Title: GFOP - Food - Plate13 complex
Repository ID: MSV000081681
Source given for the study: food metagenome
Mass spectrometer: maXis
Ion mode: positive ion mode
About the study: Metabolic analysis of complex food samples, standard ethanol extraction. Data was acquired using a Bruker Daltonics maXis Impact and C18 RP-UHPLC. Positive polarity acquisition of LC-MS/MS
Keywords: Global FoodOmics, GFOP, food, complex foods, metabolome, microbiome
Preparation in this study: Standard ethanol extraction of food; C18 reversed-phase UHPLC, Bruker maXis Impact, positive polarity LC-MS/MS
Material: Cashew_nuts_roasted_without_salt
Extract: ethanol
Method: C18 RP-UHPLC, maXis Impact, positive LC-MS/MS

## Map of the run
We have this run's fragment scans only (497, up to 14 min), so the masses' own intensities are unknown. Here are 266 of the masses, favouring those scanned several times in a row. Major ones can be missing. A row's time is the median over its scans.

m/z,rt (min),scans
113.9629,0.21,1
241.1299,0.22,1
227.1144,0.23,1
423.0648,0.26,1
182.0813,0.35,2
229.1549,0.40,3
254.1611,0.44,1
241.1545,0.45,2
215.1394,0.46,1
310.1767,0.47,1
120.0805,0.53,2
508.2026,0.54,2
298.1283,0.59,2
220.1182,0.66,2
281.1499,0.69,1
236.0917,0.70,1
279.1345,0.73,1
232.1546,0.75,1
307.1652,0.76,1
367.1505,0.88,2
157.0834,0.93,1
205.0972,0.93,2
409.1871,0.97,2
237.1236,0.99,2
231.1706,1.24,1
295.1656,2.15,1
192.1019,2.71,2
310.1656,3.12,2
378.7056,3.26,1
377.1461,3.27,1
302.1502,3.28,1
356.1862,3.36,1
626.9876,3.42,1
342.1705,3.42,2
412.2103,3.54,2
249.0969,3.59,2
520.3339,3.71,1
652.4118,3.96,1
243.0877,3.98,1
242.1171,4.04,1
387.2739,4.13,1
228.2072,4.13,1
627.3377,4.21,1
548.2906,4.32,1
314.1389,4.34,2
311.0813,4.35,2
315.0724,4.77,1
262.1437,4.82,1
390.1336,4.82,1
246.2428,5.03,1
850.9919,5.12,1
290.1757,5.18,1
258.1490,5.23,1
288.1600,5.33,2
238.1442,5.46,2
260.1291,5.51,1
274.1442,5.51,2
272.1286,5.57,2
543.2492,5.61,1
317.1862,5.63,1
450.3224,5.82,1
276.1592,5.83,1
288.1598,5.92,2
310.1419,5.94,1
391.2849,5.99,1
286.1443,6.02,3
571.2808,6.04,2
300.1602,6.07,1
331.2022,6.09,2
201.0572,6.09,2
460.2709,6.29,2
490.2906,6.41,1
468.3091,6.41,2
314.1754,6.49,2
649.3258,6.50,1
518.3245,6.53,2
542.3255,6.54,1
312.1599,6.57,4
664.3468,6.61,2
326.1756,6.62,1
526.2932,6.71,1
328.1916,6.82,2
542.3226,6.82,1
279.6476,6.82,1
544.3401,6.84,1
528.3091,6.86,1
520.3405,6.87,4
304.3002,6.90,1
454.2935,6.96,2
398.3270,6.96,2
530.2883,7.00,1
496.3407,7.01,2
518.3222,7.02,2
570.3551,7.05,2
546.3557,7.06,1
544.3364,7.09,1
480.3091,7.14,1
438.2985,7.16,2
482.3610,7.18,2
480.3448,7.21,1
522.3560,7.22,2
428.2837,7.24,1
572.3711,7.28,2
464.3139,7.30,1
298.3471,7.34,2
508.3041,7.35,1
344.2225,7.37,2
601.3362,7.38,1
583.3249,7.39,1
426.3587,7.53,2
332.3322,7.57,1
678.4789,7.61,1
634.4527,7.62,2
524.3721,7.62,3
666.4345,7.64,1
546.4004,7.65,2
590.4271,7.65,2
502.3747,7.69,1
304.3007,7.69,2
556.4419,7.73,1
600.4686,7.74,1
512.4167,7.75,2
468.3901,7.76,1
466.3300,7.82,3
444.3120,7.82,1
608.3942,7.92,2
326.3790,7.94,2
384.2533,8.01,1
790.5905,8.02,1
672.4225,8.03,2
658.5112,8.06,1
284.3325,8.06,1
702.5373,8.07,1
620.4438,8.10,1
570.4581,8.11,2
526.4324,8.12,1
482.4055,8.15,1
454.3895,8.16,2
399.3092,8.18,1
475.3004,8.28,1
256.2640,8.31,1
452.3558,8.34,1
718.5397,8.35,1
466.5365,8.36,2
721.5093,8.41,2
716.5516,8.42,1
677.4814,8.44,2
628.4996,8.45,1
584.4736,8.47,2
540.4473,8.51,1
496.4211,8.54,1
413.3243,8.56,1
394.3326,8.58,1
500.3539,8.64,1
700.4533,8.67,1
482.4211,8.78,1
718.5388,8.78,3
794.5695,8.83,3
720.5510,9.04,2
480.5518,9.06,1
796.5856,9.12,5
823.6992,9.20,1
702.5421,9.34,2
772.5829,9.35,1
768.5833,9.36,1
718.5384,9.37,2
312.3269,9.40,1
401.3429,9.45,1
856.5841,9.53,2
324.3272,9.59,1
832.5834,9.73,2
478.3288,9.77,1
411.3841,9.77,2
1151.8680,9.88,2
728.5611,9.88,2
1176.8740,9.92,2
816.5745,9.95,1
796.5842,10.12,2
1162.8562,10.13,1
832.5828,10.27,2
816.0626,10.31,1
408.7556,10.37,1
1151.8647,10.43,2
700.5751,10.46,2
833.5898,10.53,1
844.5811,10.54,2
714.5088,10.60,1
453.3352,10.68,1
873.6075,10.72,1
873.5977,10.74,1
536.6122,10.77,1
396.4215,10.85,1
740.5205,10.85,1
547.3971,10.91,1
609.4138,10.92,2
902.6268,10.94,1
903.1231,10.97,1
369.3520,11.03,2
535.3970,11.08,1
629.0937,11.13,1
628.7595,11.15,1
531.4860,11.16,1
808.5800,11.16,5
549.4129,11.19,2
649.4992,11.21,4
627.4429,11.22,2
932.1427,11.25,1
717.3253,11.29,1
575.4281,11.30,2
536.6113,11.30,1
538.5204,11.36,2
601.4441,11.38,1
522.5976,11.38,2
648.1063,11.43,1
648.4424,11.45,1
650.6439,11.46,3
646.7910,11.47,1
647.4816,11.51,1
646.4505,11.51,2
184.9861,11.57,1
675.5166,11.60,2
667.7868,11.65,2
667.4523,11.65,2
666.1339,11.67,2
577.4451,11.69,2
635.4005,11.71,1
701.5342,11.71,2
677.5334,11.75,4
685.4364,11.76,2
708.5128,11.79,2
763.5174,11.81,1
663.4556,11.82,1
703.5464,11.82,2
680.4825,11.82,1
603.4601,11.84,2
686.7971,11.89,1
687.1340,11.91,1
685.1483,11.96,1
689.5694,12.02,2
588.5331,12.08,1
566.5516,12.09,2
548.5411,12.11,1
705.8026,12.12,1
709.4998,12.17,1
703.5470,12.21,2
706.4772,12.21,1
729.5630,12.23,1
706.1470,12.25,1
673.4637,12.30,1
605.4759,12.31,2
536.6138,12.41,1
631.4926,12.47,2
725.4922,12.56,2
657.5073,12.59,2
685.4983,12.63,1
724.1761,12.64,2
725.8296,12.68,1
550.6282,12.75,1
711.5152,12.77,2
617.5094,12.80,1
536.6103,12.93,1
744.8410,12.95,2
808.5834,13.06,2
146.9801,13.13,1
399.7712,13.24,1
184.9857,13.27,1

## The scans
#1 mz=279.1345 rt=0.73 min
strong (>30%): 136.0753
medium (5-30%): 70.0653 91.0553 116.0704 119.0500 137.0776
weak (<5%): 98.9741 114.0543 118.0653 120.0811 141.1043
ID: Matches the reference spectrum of tyrosyl-proline. Formula C14H18N2O4, ion [M+H]+, structure NC(Cc1ccc(O)cc1)C(=O)N1CCCC1C(=O)O. A positional isomer or stereoisomer could give the same spectrum. (Organic acids and derivatives > Carboxylic acids and derivatives).
Annotated peaks: 70.0653 C4H8N+ pyrrolinium (proline/pyrrolidine immonium); 114.0543 C5H8NO2+; 116.0704 C5H10NO2+; 118.0653 C8H8N+; 136.0753 C8H10NO+ tyrosine immonium

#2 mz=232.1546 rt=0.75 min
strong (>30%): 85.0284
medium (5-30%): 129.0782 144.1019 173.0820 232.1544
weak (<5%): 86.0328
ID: CAR 4:0, C11H21NO4, [M+H]+ (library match). The spectrum gives chain length, not branching or attachment site. Class: acylcarnitine.
Annotated peaks: 85.0284 C4H5O2+; 144.1019 C7H14NO2+ (loss of C4H8O2); 232.1544 precursor

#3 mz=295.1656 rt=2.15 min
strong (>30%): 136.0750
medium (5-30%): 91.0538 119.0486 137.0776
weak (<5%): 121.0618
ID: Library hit: H-Tyr-Leu-OH; C15H22N2O4; [M+H]+; CC(C)CC(NC(=O)C(N)Cc1ccc(O)cc1)C(=O)O. Alternative with the same formula: H-Tyr-Ile-OH (CCC(C)C(NC(=O)C(N)Cc1ccc(O)cc1)C(=O)O).
Annotated peaks: 91.0538 C7H7+; 119.0486 C8H7O+; 136.0750 C8H10NO+

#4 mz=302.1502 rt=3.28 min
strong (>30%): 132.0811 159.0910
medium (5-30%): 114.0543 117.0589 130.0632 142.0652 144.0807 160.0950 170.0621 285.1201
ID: Likely trp-pro, NC(Cc1c[nH]c2ccccc12)C(=O)N1CCCC1C(=O)O or a close isomer (C16H19N3O3, [M+H]+). (p = 0.85).
Annotated peaks: 114.0543 C5H8NO2+; 132.0811 C9H10N+; 142.0652 C10H8N+; 144.0807 C10H10N+; 159.0910 C10H11N2+

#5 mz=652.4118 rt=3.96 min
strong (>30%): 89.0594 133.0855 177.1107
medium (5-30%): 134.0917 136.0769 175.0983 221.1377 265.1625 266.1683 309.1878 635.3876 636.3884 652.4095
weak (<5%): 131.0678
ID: Tentatively HO-PEG14-OH, OCCOCCOCCOCCOCCOCCOCCOCCOCCOCCOCCOCCOCCOCCO (C28H58O15, [M+NH4]+). This scan alone may not settle the call. (p = 0.65).
Chance of each structure for C28H58O15 [M+NH4]+: HO-PEG14-OH, OCCOCCOCCOCCOCCOCCOCCOCCOCCOCCOCCOCCOCCOCCO (0.65); other (0.35)
Annotated peaks: 89.0594 C4H9O2+; 133.0855 C6H13O3+; 175.0983 C11H13NO+•; 221.1377 C10H21O5+; 652.4095 precursor

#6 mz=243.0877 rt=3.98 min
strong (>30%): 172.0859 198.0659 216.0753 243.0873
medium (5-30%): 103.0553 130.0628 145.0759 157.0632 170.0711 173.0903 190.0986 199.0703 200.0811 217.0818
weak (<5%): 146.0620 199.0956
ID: Putatively lumichrome (C12H10N4O2, [M+H]+): Cc1cc2nc3[nH]c(=O)[nH]c(=O)c3nc2cc1C A positional isomer or stereoisomer could give the same spectrum. Belongs to Organoheterocyclic compounds > Pteridines and derivatives.
Annotated peaks: 145.0759 C9H9N2+ (loss of C3H2N2O2); 170.0711 C10H8N3+ (loss of C2H3NO2); 172.0859 C10H10N3+ (loss of C2HNO2); 198.0659 C11H8N3O+ (loss of CH3NO); 200.0811 C11H10N3O+ (loss of HNCO); 243.0873 precursor

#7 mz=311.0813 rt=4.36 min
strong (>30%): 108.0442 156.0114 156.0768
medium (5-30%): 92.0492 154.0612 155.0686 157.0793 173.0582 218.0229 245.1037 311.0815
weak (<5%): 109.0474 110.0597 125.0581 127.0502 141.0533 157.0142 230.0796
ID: Likely Sulfadimethoxine, COc1cc(NS(=O)(=O)c2ccc(N)cc2)nc(OC)n1 (C12H14N4O4S, [M+H]+). (p = 0.79). Likely class: Benzene and substituted derivatives.
Chance of each structure for C12H14N4O4S [M+H]+: Sulfadimethoxine, COc1cc(NS(=O)(=O)c2ccc(N)cc2)nc(OC)n1 (0.79); sulphamoprine, COc1cc(OC)nc(NS(=O)(=O)c2ccc(N)cc2)n1 (0.09); Sulfadoxine, COc1ncnc(NS(=O)(=O)c2ccc(N)cc2)c1OC (0.05); other (0.07)
Annotated peaks: 92.0492 C6H6N+; 108.0442 C6H6NO+; 154.0612 C6H8N3O2+; 156.0114 C6H6NO2S+; 156.0768 C6H10N3O2+; 218.0229 C6H8N3O4S+ (loss of C6H7N); 245.1037 C12H13N4O2+ (loss of H2O2S); 311.0815 precursor

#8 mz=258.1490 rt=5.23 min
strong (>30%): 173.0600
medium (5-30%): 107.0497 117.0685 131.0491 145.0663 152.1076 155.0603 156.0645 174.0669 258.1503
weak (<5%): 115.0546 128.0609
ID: Tentatively Coumaperine, O=C(C=CC=Cc1ccc(O)cc1)N1CCCCC1 (C16H19NO2, [M+H]+). (p = 0.51).
Chance of each structure for C16H19NO2 [M+H]+: Coumaperine, O=C(C=CC=Cc1ccc(O)cc1)N1CCCCC1 (0.51); 5-(3-hydroxyphenyl)-1-piperidin-1-ylpenta-2,4-dien-1-one, O=C(C=CC=Cc1cccc(O)c1)N1CCCCC1 (0.05); other (0.44)
Annotated peaks: 107.0497 C7H7O+; 131.0491 C9H7O+; 152.1076 C9H14NO+; 173.0600 C11H9O2+ (loss of C5H11N); 174.0669 C11H10O2+•; 258.1503 precursor

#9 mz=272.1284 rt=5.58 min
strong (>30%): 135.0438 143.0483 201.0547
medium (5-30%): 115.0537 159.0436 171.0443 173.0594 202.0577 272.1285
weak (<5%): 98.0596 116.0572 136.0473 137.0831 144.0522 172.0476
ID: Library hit: Piperyline; C16H17NO3; [M+H]+; O=C(C=CC=Cc1ccc2c(c1)OCO2)N1CCCC1. No standard was run, so an isomer is possible. Belongs to Benzodioxoles.
Annotated peaks: 98.0596 C5H8NO+; 115.0537 C9H7+; 135.0438 C8H7O2+; 143.0483 C10H7O+; 159.0436 C10H7O2+; 171.0443 C11H7O2+; 173.0594 C11H9O2+ (loss of C5H9NO); 201.0547 C12H9O3+ (loss of C4H9N); 272.1285 precursor

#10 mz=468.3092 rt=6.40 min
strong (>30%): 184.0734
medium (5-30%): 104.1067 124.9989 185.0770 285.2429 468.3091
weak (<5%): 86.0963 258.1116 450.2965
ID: [M+H]+ of LPC 14:0, C22H46NO7P (rule-based lipid annotation).
Annotated peaks: 104.1067 C5H14NO+; 124.9989 C2H6O4P+; 184.0734 C5H15NO4P+; 285.2429 C17H33O3+; 468.3091 precursor

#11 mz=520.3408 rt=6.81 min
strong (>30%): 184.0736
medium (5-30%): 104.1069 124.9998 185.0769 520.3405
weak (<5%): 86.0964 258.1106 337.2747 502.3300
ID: [M+H]+ of LPC 18:2, C26H50NO7P (rule-based lipid annotation).
Annotated peaks: 104.1069 C5H14NO+; 124.9998 C2H6O4P+; 184.0736 C5H15NO4P+; 502.3300 C26H49NO6P+ (loss of H2O); 520.3405 precursor

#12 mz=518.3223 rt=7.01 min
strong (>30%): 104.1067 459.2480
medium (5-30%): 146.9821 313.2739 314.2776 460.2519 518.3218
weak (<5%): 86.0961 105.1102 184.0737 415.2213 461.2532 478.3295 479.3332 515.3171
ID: [M+Na]+ of C24H50NO7P. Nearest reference: LPC 16:0; the fit is partial. Branching and the place of the chain on the backbone are not determined.
Annotated peaks: 86.0961 C5H12N+; 104.1067 C5H14NO+; 146.9821 C2H5NaO4P+; 313.2739 C19H37O3+; 415.2213 C19H37NaO6P+; 459.2480 C21H41NaO7P+ (loss of C3H9N); 518.3218 precursor

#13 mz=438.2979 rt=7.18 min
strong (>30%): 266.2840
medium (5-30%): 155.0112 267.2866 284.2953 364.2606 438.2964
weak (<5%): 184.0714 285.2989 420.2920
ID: C21H44NO6P, [M+H]+: LPE O-16:1 or an isomer (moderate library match).
Annotated peaks: 266.2840 C18H36N+; 284.2953 C18H38NO+; 364.2606 C18H39NO4P+ (loss of C3H6O2); 438.2964 precursor

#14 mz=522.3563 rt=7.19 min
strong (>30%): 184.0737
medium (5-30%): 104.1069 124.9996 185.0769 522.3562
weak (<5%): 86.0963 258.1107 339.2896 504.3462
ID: Level 3: LPC 18:1 | C26H52NO7P | [M+H]+.
Annotated peaks: 104.1069 C5H14NO+; 124.9996 C2H6O4P+; 184.0737 C5H15NO4P+; 339.2896 C21H39O3+; 504.3462 C26H51NO6P+ (loss of H2O); 522.3562 precursor

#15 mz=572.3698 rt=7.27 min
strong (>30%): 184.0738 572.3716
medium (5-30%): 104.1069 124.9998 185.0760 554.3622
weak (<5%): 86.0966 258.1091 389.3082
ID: Lipid: LPC 22:4 (C30H54NO7P, [M+H]+).
Annotated peaks: 104.1069 C5H14NO+; 124.9998 C2H6O4P+; 184.0738 C5H15NO4P+; 572.3716 precursor

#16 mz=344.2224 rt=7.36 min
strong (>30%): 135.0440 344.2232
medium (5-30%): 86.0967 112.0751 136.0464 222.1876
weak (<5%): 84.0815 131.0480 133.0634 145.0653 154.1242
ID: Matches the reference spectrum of Piperolein B. Formula C21H29NO3, ion [M+H]+, structure C(CCCC=Cc1ccc2c(c1)OCO2)CCC(=O)N1CCCCC1. Compound class: Benzodioxoles.
Annotated peaks: 84.0815 C5H10N+ tetrahydropyridinium (piperidine type); 86.0967 C5H12N+; 112.0751 C6H10NO+; 131.0480 C9H7O+; 135.0440 C8H7O2+; 145.0653 C10H9O+; 344.2232 precursor

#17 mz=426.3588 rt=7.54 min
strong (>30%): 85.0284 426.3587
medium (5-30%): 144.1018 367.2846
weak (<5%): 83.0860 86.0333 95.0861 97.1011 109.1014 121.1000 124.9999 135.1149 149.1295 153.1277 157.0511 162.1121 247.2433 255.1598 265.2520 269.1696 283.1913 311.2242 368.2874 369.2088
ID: C25H47NO4, seen as [M+H]+: CAR 18:1.
Annotated peaks: 85.0284 C4H5O2+; 95.0861 C7H11+; 109.1014 C8H13+; 144.1018 C7H14NO2+; 255.1598 C14H23O4+; 265.2520 C18H33O+; 283.1913 C16H27O4+; 367.2846 C22H39O4+ (loss of C3H9N); 426.3587 precursor

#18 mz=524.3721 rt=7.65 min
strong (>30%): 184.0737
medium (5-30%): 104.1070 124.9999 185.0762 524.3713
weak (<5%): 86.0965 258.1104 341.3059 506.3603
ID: LPC 18:0, C26H54NO7P, [M+H]+; lysophosphatidylcholine by its class-specific fragments.
Annotated peaks: 104.1070 C5H14NO+; 124.9999 C2H6O4P+; 184.0737 C5H15NO4P+; 341.3059 C21H41O3+; 506.3603 C26H53NO6P+ (loss of H2O); 524.3713 precursor

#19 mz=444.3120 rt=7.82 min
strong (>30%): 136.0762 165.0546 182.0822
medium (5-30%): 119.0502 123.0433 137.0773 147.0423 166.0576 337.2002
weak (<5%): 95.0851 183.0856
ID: C27H41NO4, seen as [M+H]+: FA 18:2 amide of tyrosine. The chain is known only by its carbons and double bonds.
Annotated peaks: 95.0851 C7H11+; 123.0433 C7H7O2+; 136.0762 C8H10NO+; 165.0546 C9H9O3+

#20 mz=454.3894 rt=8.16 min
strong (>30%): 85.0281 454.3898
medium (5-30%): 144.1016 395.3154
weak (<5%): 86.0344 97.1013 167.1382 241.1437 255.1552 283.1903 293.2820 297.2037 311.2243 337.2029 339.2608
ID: Lipid: CAR 20:1 (C27H51NO4, [M+H]+). Double-bond position and branching are not determined.
Annotated peaks: 85.0281 C4H5O2+; 97.1013 C7H13+; 144.1016 C7H14NO2+; 241.1437 C13H21O4+; 283.1903 C16H27O4+; 395.3154 C24H43O4+ (loss of C3H9N); 454.3898 precursor

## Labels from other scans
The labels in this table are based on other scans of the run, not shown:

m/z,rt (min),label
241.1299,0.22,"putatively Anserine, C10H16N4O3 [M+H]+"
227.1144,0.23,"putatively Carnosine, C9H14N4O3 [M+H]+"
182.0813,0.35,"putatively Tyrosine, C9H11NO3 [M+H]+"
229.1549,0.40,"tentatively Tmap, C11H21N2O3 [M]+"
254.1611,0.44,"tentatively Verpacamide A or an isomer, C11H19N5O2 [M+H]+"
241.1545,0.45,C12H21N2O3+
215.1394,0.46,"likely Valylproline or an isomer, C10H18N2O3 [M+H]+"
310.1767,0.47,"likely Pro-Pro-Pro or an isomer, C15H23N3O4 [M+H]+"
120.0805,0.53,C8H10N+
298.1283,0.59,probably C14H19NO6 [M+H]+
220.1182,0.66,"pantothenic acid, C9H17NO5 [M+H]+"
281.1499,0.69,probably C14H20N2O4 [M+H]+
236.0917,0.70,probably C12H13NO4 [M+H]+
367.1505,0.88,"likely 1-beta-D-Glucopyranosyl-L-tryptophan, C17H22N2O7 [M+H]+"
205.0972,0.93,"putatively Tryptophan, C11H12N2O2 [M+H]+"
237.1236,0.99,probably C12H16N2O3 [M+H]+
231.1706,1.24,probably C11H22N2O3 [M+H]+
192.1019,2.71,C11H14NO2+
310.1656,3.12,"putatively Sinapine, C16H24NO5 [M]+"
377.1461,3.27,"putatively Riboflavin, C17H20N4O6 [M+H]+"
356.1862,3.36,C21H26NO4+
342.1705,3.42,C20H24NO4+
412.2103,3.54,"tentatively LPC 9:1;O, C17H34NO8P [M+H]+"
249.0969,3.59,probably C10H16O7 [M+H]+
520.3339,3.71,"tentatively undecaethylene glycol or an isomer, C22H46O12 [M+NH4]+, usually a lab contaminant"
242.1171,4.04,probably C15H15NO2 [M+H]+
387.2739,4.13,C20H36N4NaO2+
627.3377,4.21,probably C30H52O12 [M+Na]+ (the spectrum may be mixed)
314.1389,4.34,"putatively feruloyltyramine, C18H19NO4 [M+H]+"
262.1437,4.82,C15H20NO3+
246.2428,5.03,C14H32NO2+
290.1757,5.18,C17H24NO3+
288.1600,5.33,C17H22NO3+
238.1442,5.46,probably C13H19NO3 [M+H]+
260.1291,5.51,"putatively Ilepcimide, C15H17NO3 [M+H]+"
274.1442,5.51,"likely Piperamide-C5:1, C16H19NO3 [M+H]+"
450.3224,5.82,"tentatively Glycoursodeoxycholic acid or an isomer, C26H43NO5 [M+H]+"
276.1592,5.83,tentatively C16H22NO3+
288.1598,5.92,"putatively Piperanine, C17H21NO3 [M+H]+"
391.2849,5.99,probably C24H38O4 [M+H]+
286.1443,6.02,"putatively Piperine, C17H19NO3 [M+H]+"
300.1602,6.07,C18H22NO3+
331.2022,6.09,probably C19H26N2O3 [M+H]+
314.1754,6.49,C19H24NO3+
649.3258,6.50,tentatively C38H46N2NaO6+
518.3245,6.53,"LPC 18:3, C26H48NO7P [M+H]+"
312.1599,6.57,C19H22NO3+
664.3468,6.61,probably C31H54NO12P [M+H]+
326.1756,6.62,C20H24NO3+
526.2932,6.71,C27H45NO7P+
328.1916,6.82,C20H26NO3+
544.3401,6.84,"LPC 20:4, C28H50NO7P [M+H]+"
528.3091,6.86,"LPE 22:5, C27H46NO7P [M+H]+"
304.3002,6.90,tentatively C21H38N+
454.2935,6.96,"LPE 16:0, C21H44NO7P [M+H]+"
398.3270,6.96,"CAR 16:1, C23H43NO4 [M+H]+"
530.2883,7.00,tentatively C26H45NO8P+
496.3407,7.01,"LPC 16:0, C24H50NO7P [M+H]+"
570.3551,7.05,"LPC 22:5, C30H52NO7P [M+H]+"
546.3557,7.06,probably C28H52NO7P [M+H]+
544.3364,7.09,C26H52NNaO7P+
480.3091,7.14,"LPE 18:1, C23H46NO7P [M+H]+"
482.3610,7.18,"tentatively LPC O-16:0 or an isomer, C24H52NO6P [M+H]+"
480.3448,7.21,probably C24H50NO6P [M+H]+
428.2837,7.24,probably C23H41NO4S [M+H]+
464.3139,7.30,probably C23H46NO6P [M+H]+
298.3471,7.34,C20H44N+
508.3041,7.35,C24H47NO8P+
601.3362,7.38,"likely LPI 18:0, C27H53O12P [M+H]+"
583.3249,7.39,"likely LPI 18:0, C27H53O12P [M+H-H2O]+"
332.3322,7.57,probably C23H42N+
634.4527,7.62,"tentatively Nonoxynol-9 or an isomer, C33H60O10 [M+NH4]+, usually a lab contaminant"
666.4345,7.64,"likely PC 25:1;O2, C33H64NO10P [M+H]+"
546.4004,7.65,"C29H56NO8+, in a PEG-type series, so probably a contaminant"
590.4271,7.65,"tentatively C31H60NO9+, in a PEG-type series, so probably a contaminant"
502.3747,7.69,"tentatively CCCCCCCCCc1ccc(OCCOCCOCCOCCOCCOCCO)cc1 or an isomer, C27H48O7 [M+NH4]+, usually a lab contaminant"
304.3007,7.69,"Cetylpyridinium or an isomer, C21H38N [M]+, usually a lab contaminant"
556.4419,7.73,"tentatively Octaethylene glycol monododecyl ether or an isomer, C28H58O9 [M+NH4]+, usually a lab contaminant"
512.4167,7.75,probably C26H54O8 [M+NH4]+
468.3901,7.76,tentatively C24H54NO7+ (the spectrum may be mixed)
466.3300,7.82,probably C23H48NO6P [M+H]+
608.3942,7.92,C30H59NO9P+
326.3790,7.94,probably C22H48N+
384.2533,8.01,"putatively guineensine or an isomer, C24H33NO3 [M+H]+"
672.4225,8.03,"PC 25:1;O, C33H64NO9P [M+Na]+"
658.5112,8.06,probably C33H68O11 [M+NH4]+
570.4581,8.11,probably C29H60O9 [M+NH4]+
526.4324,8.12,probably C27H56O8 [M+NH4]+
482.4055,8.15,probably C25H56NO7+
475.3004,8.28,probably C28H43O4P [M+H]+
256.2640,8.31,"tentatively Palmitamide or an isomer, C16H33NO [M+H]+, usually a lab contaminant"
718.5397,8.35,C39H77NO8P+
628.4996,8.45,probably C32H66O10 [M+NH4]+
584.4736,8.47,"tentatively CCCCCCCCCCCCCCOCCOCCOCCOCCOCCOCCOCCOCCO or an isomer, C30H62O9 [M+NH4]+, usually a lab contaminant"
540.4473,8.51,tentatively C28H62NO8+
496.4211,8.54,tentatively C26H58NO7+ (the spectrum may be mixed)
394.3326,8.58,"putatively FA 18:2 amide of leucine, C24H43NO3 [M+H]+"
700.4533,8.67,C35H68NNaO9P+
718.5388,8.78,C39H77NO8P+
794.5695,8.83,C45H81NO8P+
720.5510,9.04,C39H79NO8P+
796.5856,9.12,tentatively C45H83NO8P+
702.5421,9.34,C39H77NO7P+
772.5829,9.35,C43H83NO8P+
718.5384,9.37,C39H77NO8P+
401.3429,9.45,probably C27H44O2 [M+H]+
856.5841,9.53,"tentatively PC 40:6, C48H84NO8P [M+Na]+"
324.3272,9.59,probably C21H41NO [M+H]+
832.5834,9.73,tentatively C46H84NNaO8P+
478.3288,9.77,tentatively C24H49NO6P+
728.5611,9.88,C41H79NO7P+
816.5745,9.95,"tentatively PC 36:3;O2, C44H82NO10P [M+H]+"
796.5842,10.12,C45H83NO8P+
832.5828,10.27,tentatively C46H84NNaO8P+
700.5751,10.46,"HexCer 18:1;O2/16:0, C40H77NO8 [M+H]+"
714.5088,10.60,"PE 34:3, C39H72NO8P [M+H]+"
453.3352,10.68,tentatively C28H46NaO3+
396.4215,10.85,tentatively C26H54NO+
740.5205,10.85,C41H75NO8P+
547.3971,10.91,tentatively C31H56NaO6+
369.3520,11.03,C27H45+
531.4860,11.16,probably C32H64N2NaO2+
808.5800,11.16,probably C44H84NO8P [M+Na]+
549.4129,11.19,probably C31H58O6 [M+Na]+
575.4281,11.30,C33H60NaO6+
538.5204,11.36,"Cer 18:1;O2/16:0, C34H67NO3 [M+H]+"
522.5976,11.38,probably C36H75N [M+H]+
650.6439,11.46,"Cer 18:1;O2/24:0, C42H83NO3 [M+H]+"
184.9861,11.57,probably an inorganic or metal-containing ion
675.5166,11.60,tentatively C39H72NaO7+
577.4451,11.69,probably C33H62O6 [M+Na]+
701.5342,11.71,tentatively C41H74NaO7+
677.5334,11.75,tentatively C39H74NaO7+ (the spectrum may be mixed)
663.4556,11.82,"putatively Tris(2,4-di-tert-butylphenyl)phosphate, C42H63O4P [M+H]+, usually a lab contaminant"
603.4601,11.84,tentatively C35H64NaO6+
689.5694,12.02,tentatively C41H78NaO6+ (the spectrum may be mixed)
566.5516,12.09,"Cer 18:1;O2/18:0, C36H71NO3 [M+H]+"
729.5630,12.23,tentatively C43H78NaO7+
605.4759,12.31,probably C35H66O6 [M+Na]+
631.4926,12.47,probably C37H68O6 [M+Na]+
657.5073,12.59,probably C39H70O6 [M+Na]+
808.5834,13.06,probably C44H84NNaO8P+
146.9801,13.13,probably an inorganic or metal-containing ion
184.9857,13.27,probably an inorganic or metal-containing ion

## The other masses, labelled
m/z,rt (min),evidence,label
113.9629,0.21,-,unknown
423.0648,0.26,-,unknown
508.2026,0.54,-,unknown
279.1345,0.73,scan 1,"putatively tyrosyl-proline, C14H18N2O4 [M+H]+"
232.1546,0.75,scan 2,"putatively CAR 4:0, C11H21NO4 [M+H]+"
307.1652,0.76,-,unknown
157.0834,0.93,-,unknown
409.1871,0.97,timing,probably [2M+H]+ of the molecule that gives 205.0972 (putatively Tryptophan)
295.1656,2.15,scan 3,"putatively H-Tyr-Leu-OH or an isomer, C15H22N2O4 [M+H]+"
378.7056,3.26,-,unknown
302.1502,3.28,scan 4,"likely trp-pro or an isomer, C16H19N3O3 [M+H]+"
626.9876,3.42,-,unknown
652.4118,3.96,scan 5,"tentatively HO-PEG14-OH, C28H58O15 [M+NH4]+, usually a lab contaminant"
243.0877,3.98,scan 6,"putatively lumichrome, C12H10N4O2 [M+H]+"
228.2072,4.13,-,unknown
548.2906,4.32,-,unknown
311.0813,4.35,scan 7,"likely Sulfadimethoxine, C12H14N4O4S [M+H]+, often an added standard"
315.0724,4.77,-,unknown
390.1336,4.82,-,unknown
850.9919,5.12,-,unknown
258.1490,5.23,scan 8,"tentatively Coumaperine, C16H19NO2 [M+H]+"
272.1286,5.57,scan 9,"putatively Piperyline, C16H17NO3 [M+H]+"
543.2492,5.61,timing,probably [2M+H]+ of the molecule that gives 272.1286 (putatively Piperyline)
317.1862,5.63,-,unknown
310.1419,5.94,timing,probably [M+Na]+ of the molecule that gives 288.1598 (putatively Piperanine)
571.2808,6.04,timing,probably [2M+H]+ of the molecule that gives 286.1443 (putatively Piperine)
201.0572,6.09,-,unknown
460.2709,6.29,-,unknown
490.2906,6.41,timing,probably [M+Na]+ of the molecule that gives 468.3091 (LPC 14:0)
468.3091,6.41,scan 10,"LPC 14:0, C22H46NO7P [M+H]+"
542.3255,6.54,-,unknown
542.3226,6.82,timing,probably [M+Na]+ of the molecule that gives 520.3405 (LPC 18:2)
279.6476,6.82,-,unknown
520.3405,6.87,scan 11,"LPC 18:2, C26H50NO7P [M+H]+"
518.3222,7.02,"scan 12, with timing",probably [M+Na]+ of the molecule that gives 496.3407 (LPC 16:0)
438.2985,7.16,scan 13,"tentatively LPE O-16:1 or an isomer, C21H44NO6P [M+H]+"
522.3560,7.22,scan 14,"LPC 18:1, C26H52NO7P [M+H]+"
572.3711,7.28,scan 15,"LPC 22:4, C30H54NO7P [M+H]+"
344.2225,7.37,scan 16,"putatively Piperolein B, C21H29NO3 [M+H]+"
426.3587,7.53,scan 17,"putatively CAR 18:1, C25H47NO4 [M+H]+"
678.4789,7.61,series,"probably a PEG-type polymer or detergent, one of a series 44.026 Da apart in neutral mass"
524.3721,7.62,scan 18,"LPC 18:0, C26H54NO7P [M+H]+"
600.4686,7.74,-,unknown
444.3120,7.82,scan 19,"putatively FA 18:2 amide of tyrosine, C27H41NO4 [M+H]+"
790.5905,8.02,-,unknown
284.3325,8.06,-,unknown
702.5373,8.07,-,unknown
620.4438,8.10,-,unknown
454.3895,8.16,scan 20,"CAR 20:1, C27H51NO4 [M+H]+"
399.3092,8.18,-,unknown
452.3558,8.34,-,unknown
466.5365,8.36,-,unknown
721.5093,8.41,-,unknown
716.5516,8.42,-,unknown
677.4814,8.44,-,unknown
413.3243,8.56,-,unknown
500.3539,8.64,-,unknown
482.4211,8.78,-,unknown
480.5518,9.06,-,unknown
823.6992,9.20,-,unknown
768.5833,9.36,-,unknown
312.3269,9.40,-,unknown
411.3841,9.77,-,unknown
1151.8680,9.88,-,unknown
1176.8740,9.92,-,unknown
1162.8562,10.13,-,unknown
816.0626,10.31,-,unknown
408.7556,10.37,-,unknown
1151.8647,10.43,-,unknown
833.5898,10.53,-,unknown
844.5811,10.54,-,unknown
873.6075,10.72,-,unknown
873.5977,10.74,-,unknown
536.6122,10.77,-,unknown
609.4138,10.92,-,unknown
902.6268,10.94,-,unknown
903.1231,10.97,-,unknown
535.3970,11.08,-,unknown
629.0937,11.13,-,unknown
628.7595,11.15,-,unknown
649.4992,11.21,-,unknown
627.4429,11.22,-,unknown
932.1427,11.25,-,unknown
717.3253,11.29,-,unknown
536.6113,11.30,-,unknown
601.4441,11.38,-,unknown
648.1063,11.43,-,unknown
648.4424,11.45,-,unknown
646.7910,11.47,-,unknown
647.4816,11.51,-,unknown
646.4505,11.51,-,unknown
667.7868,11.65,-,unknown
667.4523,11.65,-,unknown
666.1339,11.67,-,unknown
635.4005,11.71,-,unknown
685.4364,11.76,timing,"probably [M+Na]+ of the molecule that gives 663.4556 (putatively Tris(2,4-di-tert-butylphenyl)phosphate), usually a lab contaminant"
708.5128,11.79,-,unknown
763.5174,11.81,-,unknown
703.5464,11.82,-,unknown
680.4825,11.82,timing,"probably [M+NH4]+ of the molecule that gives 663.4556 (putatively Tris(2,4-di-tert-butylphenyl)phosphate), usually a lab contaminant"
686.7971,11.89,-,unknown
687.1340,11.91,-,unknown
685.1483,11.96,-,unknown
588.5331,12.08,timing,probably [M+Na]+ of the molecule that gives 566.5516 (Cer 18:1;O2/18:0)
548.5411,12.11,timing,probably [M+H-H2O]+ of the molecule that gives 566.5516 (Cer 18:1;O2/18:0)
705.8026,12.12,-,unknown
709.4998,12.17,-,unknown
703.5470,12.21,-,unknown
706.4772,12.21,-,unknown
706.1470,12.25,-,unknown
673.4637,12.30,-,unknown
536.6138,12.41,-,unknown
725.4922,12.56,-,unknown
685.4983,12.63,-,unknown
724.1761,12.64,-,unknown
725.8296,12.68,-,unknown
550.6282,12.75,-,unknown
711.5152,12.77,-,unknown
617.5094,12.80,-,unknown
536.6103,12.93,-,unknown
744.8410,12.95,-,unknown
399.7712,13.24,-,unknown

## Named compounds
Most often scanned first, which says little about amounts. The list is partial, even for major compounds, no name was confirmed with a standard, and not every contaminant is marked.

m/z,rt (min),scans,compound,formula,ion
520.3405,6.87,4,LPC 18:2,C26H50NO7P,[M+H]+
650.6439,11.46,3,Cer 18:1;O2/24:0,C42H83NO3,[M+H]+
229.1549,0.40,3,tentatively Tmap,C11H21N2O3,[M]+
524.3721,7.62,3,LPC 18:0,C26H54NO7P,[M+H]+
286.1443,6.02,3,putatively Piperine,C17H19NO3,[M+H]+
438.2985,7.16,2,tentatively LPE O-16:1 or an isomer,C21H44NO6P,[M+H]+
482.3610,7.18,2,tentatively LPC O-16:0 or an isomer,C24H52NO6P,[M+H]+
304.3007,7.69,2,"Cetylpyridinium or an isomer, usually a lab contaminant",C21H38N,[M]+
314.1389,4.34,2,putatively feruloyltyramine,C18H19NO4,[M+H]+
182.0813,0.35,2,putatively Tyrosine,C9H11NO3,[M+H]+
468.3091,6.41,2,LPC 14:0,C22H46NO7P,[M+H]+
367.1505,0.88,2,likely 1-beta-D-Glucopyranosyl-L-tryptophan,C17H22N2O7,[M+H]+
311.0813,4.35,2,"likely Sulfadimethoxine, often an added standard",C12H14N4O4S,[M+H]+
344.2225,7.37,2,putatively Piperolein B,C21H29NO3,[M+H]+
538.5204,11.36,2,Cer 18:1;O2/16:0,C34H67NO3,[M+H]+
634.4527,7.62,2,"tentatively Nonoxynol-9 or an isomer, usually a lab contaminant",C33H60O10,[M+NH4]+
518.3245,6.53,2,LPC 18:3,C26H48NO7P,[M+H]+
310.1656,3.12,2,putatively Sinapine,C16H24NO5,[M]+
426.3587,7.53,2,putatively CAR 18:1,C25H47NO4,[M+H]+
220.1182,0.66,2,pantothenic acid,C9H17NO5,[M+H]+
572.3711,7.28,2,LPC 22:4,C30H54NO7P,[M+H]+
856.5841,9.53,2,tentatively PC 40:6,C48H84NO8P,[M+Na]+
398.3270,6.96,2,CAR 16:1,C23H43NO4,[M+H]+
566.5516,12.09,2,Cer 18:1;O2/18:0,C36H71NO3,[M+H]+
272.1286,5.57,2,putatively Piperyline,C16H17NO3,[M+H]+
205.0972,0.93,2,putatively Tryptophan,C11H12N2O2,[M+H]+
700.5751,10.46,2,HexCer 18:1;O2/16:0,C40H77NO8,[M+H]+
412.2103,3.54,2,tentatively LPC 9:1;O,C17H34NO8P,[M+H]+
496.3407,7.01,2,LPC 16:0,C24H50NO7P,[M+H]+
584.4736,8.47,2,"tentatively CCCCCCCCCCCCCCOCCOCCOCCOCCOCCOCCOCCOCCO or an isomer, usually a lab contaminant",C30H62O9,[M+NH4]+
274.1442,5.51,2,likely Piperamide-C5:1,C16H19NO3,[M+H]+
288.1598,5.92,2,putatively Piperanine,C17H21NO3,[M+H]+
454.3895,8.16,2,CAR 20:1,C27H51NO4,[M+H]+
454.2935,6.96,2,LPE 16:0,C21H44NO7P,[M+H]+
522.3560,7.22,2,LPC 18:1,C26H52NO7P,[M+H]+
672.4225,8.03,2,PC 25:1;O,C33H64NO9P,[M+Na]+
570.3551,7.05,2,LPC 22:5,C30H52NO7P,[M+H]+
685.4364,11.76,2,"putatively Tris(2,4-di-tert-butylphenyl)phosphate, usually a lab contaminant",C42H63O4P,probably [M+Na]+
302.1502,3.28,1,likely trp-pro or an isomer,C16H19N3O3,[M+H]+
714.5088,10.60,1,PE 34:3,C39H72NO8P,[M+H]+
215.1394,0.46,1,likely Valylproline or an isomer,C10H18N2O3,[M+H]+
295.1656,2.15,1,putatively H-Tyr-Leu-OH or an isomer,C15H22N2O4,[M+H]+
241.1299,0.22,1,putatively Anserine,C10H16N4O3,[M+H]+
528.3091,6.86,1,LPE 22:5,C27H46NO7P,[M+H]+
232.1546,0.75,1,putatively CAR 4:0,C11H21NO4,[M+H]+
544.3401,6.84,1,LPC 20:4,C28H50NO7P,[M+H]+
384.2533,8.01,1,putatively guineensine or an isomer,C24H33NO3,[M+H]+
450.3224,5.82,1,tentatively Glycoursodeoxycholic acid or an isomer,C26H43NO5,[M+H]+
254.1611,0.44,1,tentatively Verpacamide A or an isomer,C11H19N5O2,[M+H]+
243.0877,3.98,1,putatively lumichrome,C12H10N4O2,[M+H]+
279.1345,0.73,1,putatively tyrosyl-proline,C14H18N2O4,[M+H]+
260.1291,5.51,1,putatively Ilepcimide,C15H17NO3,[M+H]+
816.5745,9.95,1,tentatively PC 36:3;O2,C44H82NO10P,[M+H]+
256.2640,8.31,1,"tentatively Palmitamide or an isomer, usually a lab contaminant",C16H33NO,[M+H]+
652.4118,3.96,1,"tentatively HO-PEG14-OH, usually a lab contaminant",C28H58O15,[M+NH4]+
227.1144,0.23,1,putatively Carnosine,C9H14N4O3,[M+H]+
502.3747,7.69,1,"tentatively CCCCCCCCCc1ccc(OCCOCCOCCOCCOCCOCCO)cc1 or an isomer, usually a lab contaminant",C27H48O7,[M+NH4]+
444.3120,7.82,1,putatively FA 18:2 amide of tyrosine,C27H41NO4,[M+H]+
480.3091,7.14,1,LPE 18:1,C23H46NO7P,[M+H]+
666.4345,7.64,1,likely PC 25:1;O2,C33H64NO10P,[M+H]+
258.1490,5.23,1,tentatively Coumaperine,C16H19NO2,[M+H]+
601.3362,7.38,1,likely LPI 18:0,C27H53O12P,[M+H]+
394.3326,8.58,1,putatively FA 18:2 amide of leucine,C24H43NO3,[M+H]+
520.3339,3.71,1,"tentatively undecaethylene glycol or an isomer, usually a lab contaminant",C22H46O12,[M+NH4]+
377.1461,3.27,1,putatively Riboflavin,C17H20N4O6,[M+H]+
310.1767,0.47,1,likely Pro-Pro-Pro or an isomer,C15H23N3O4,[M+H]+
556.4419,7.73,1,"tentatively Octaethylene glycol monododecyl ether or an isomer, usually a lab contaminant",C28H58O9,[M+NH4]+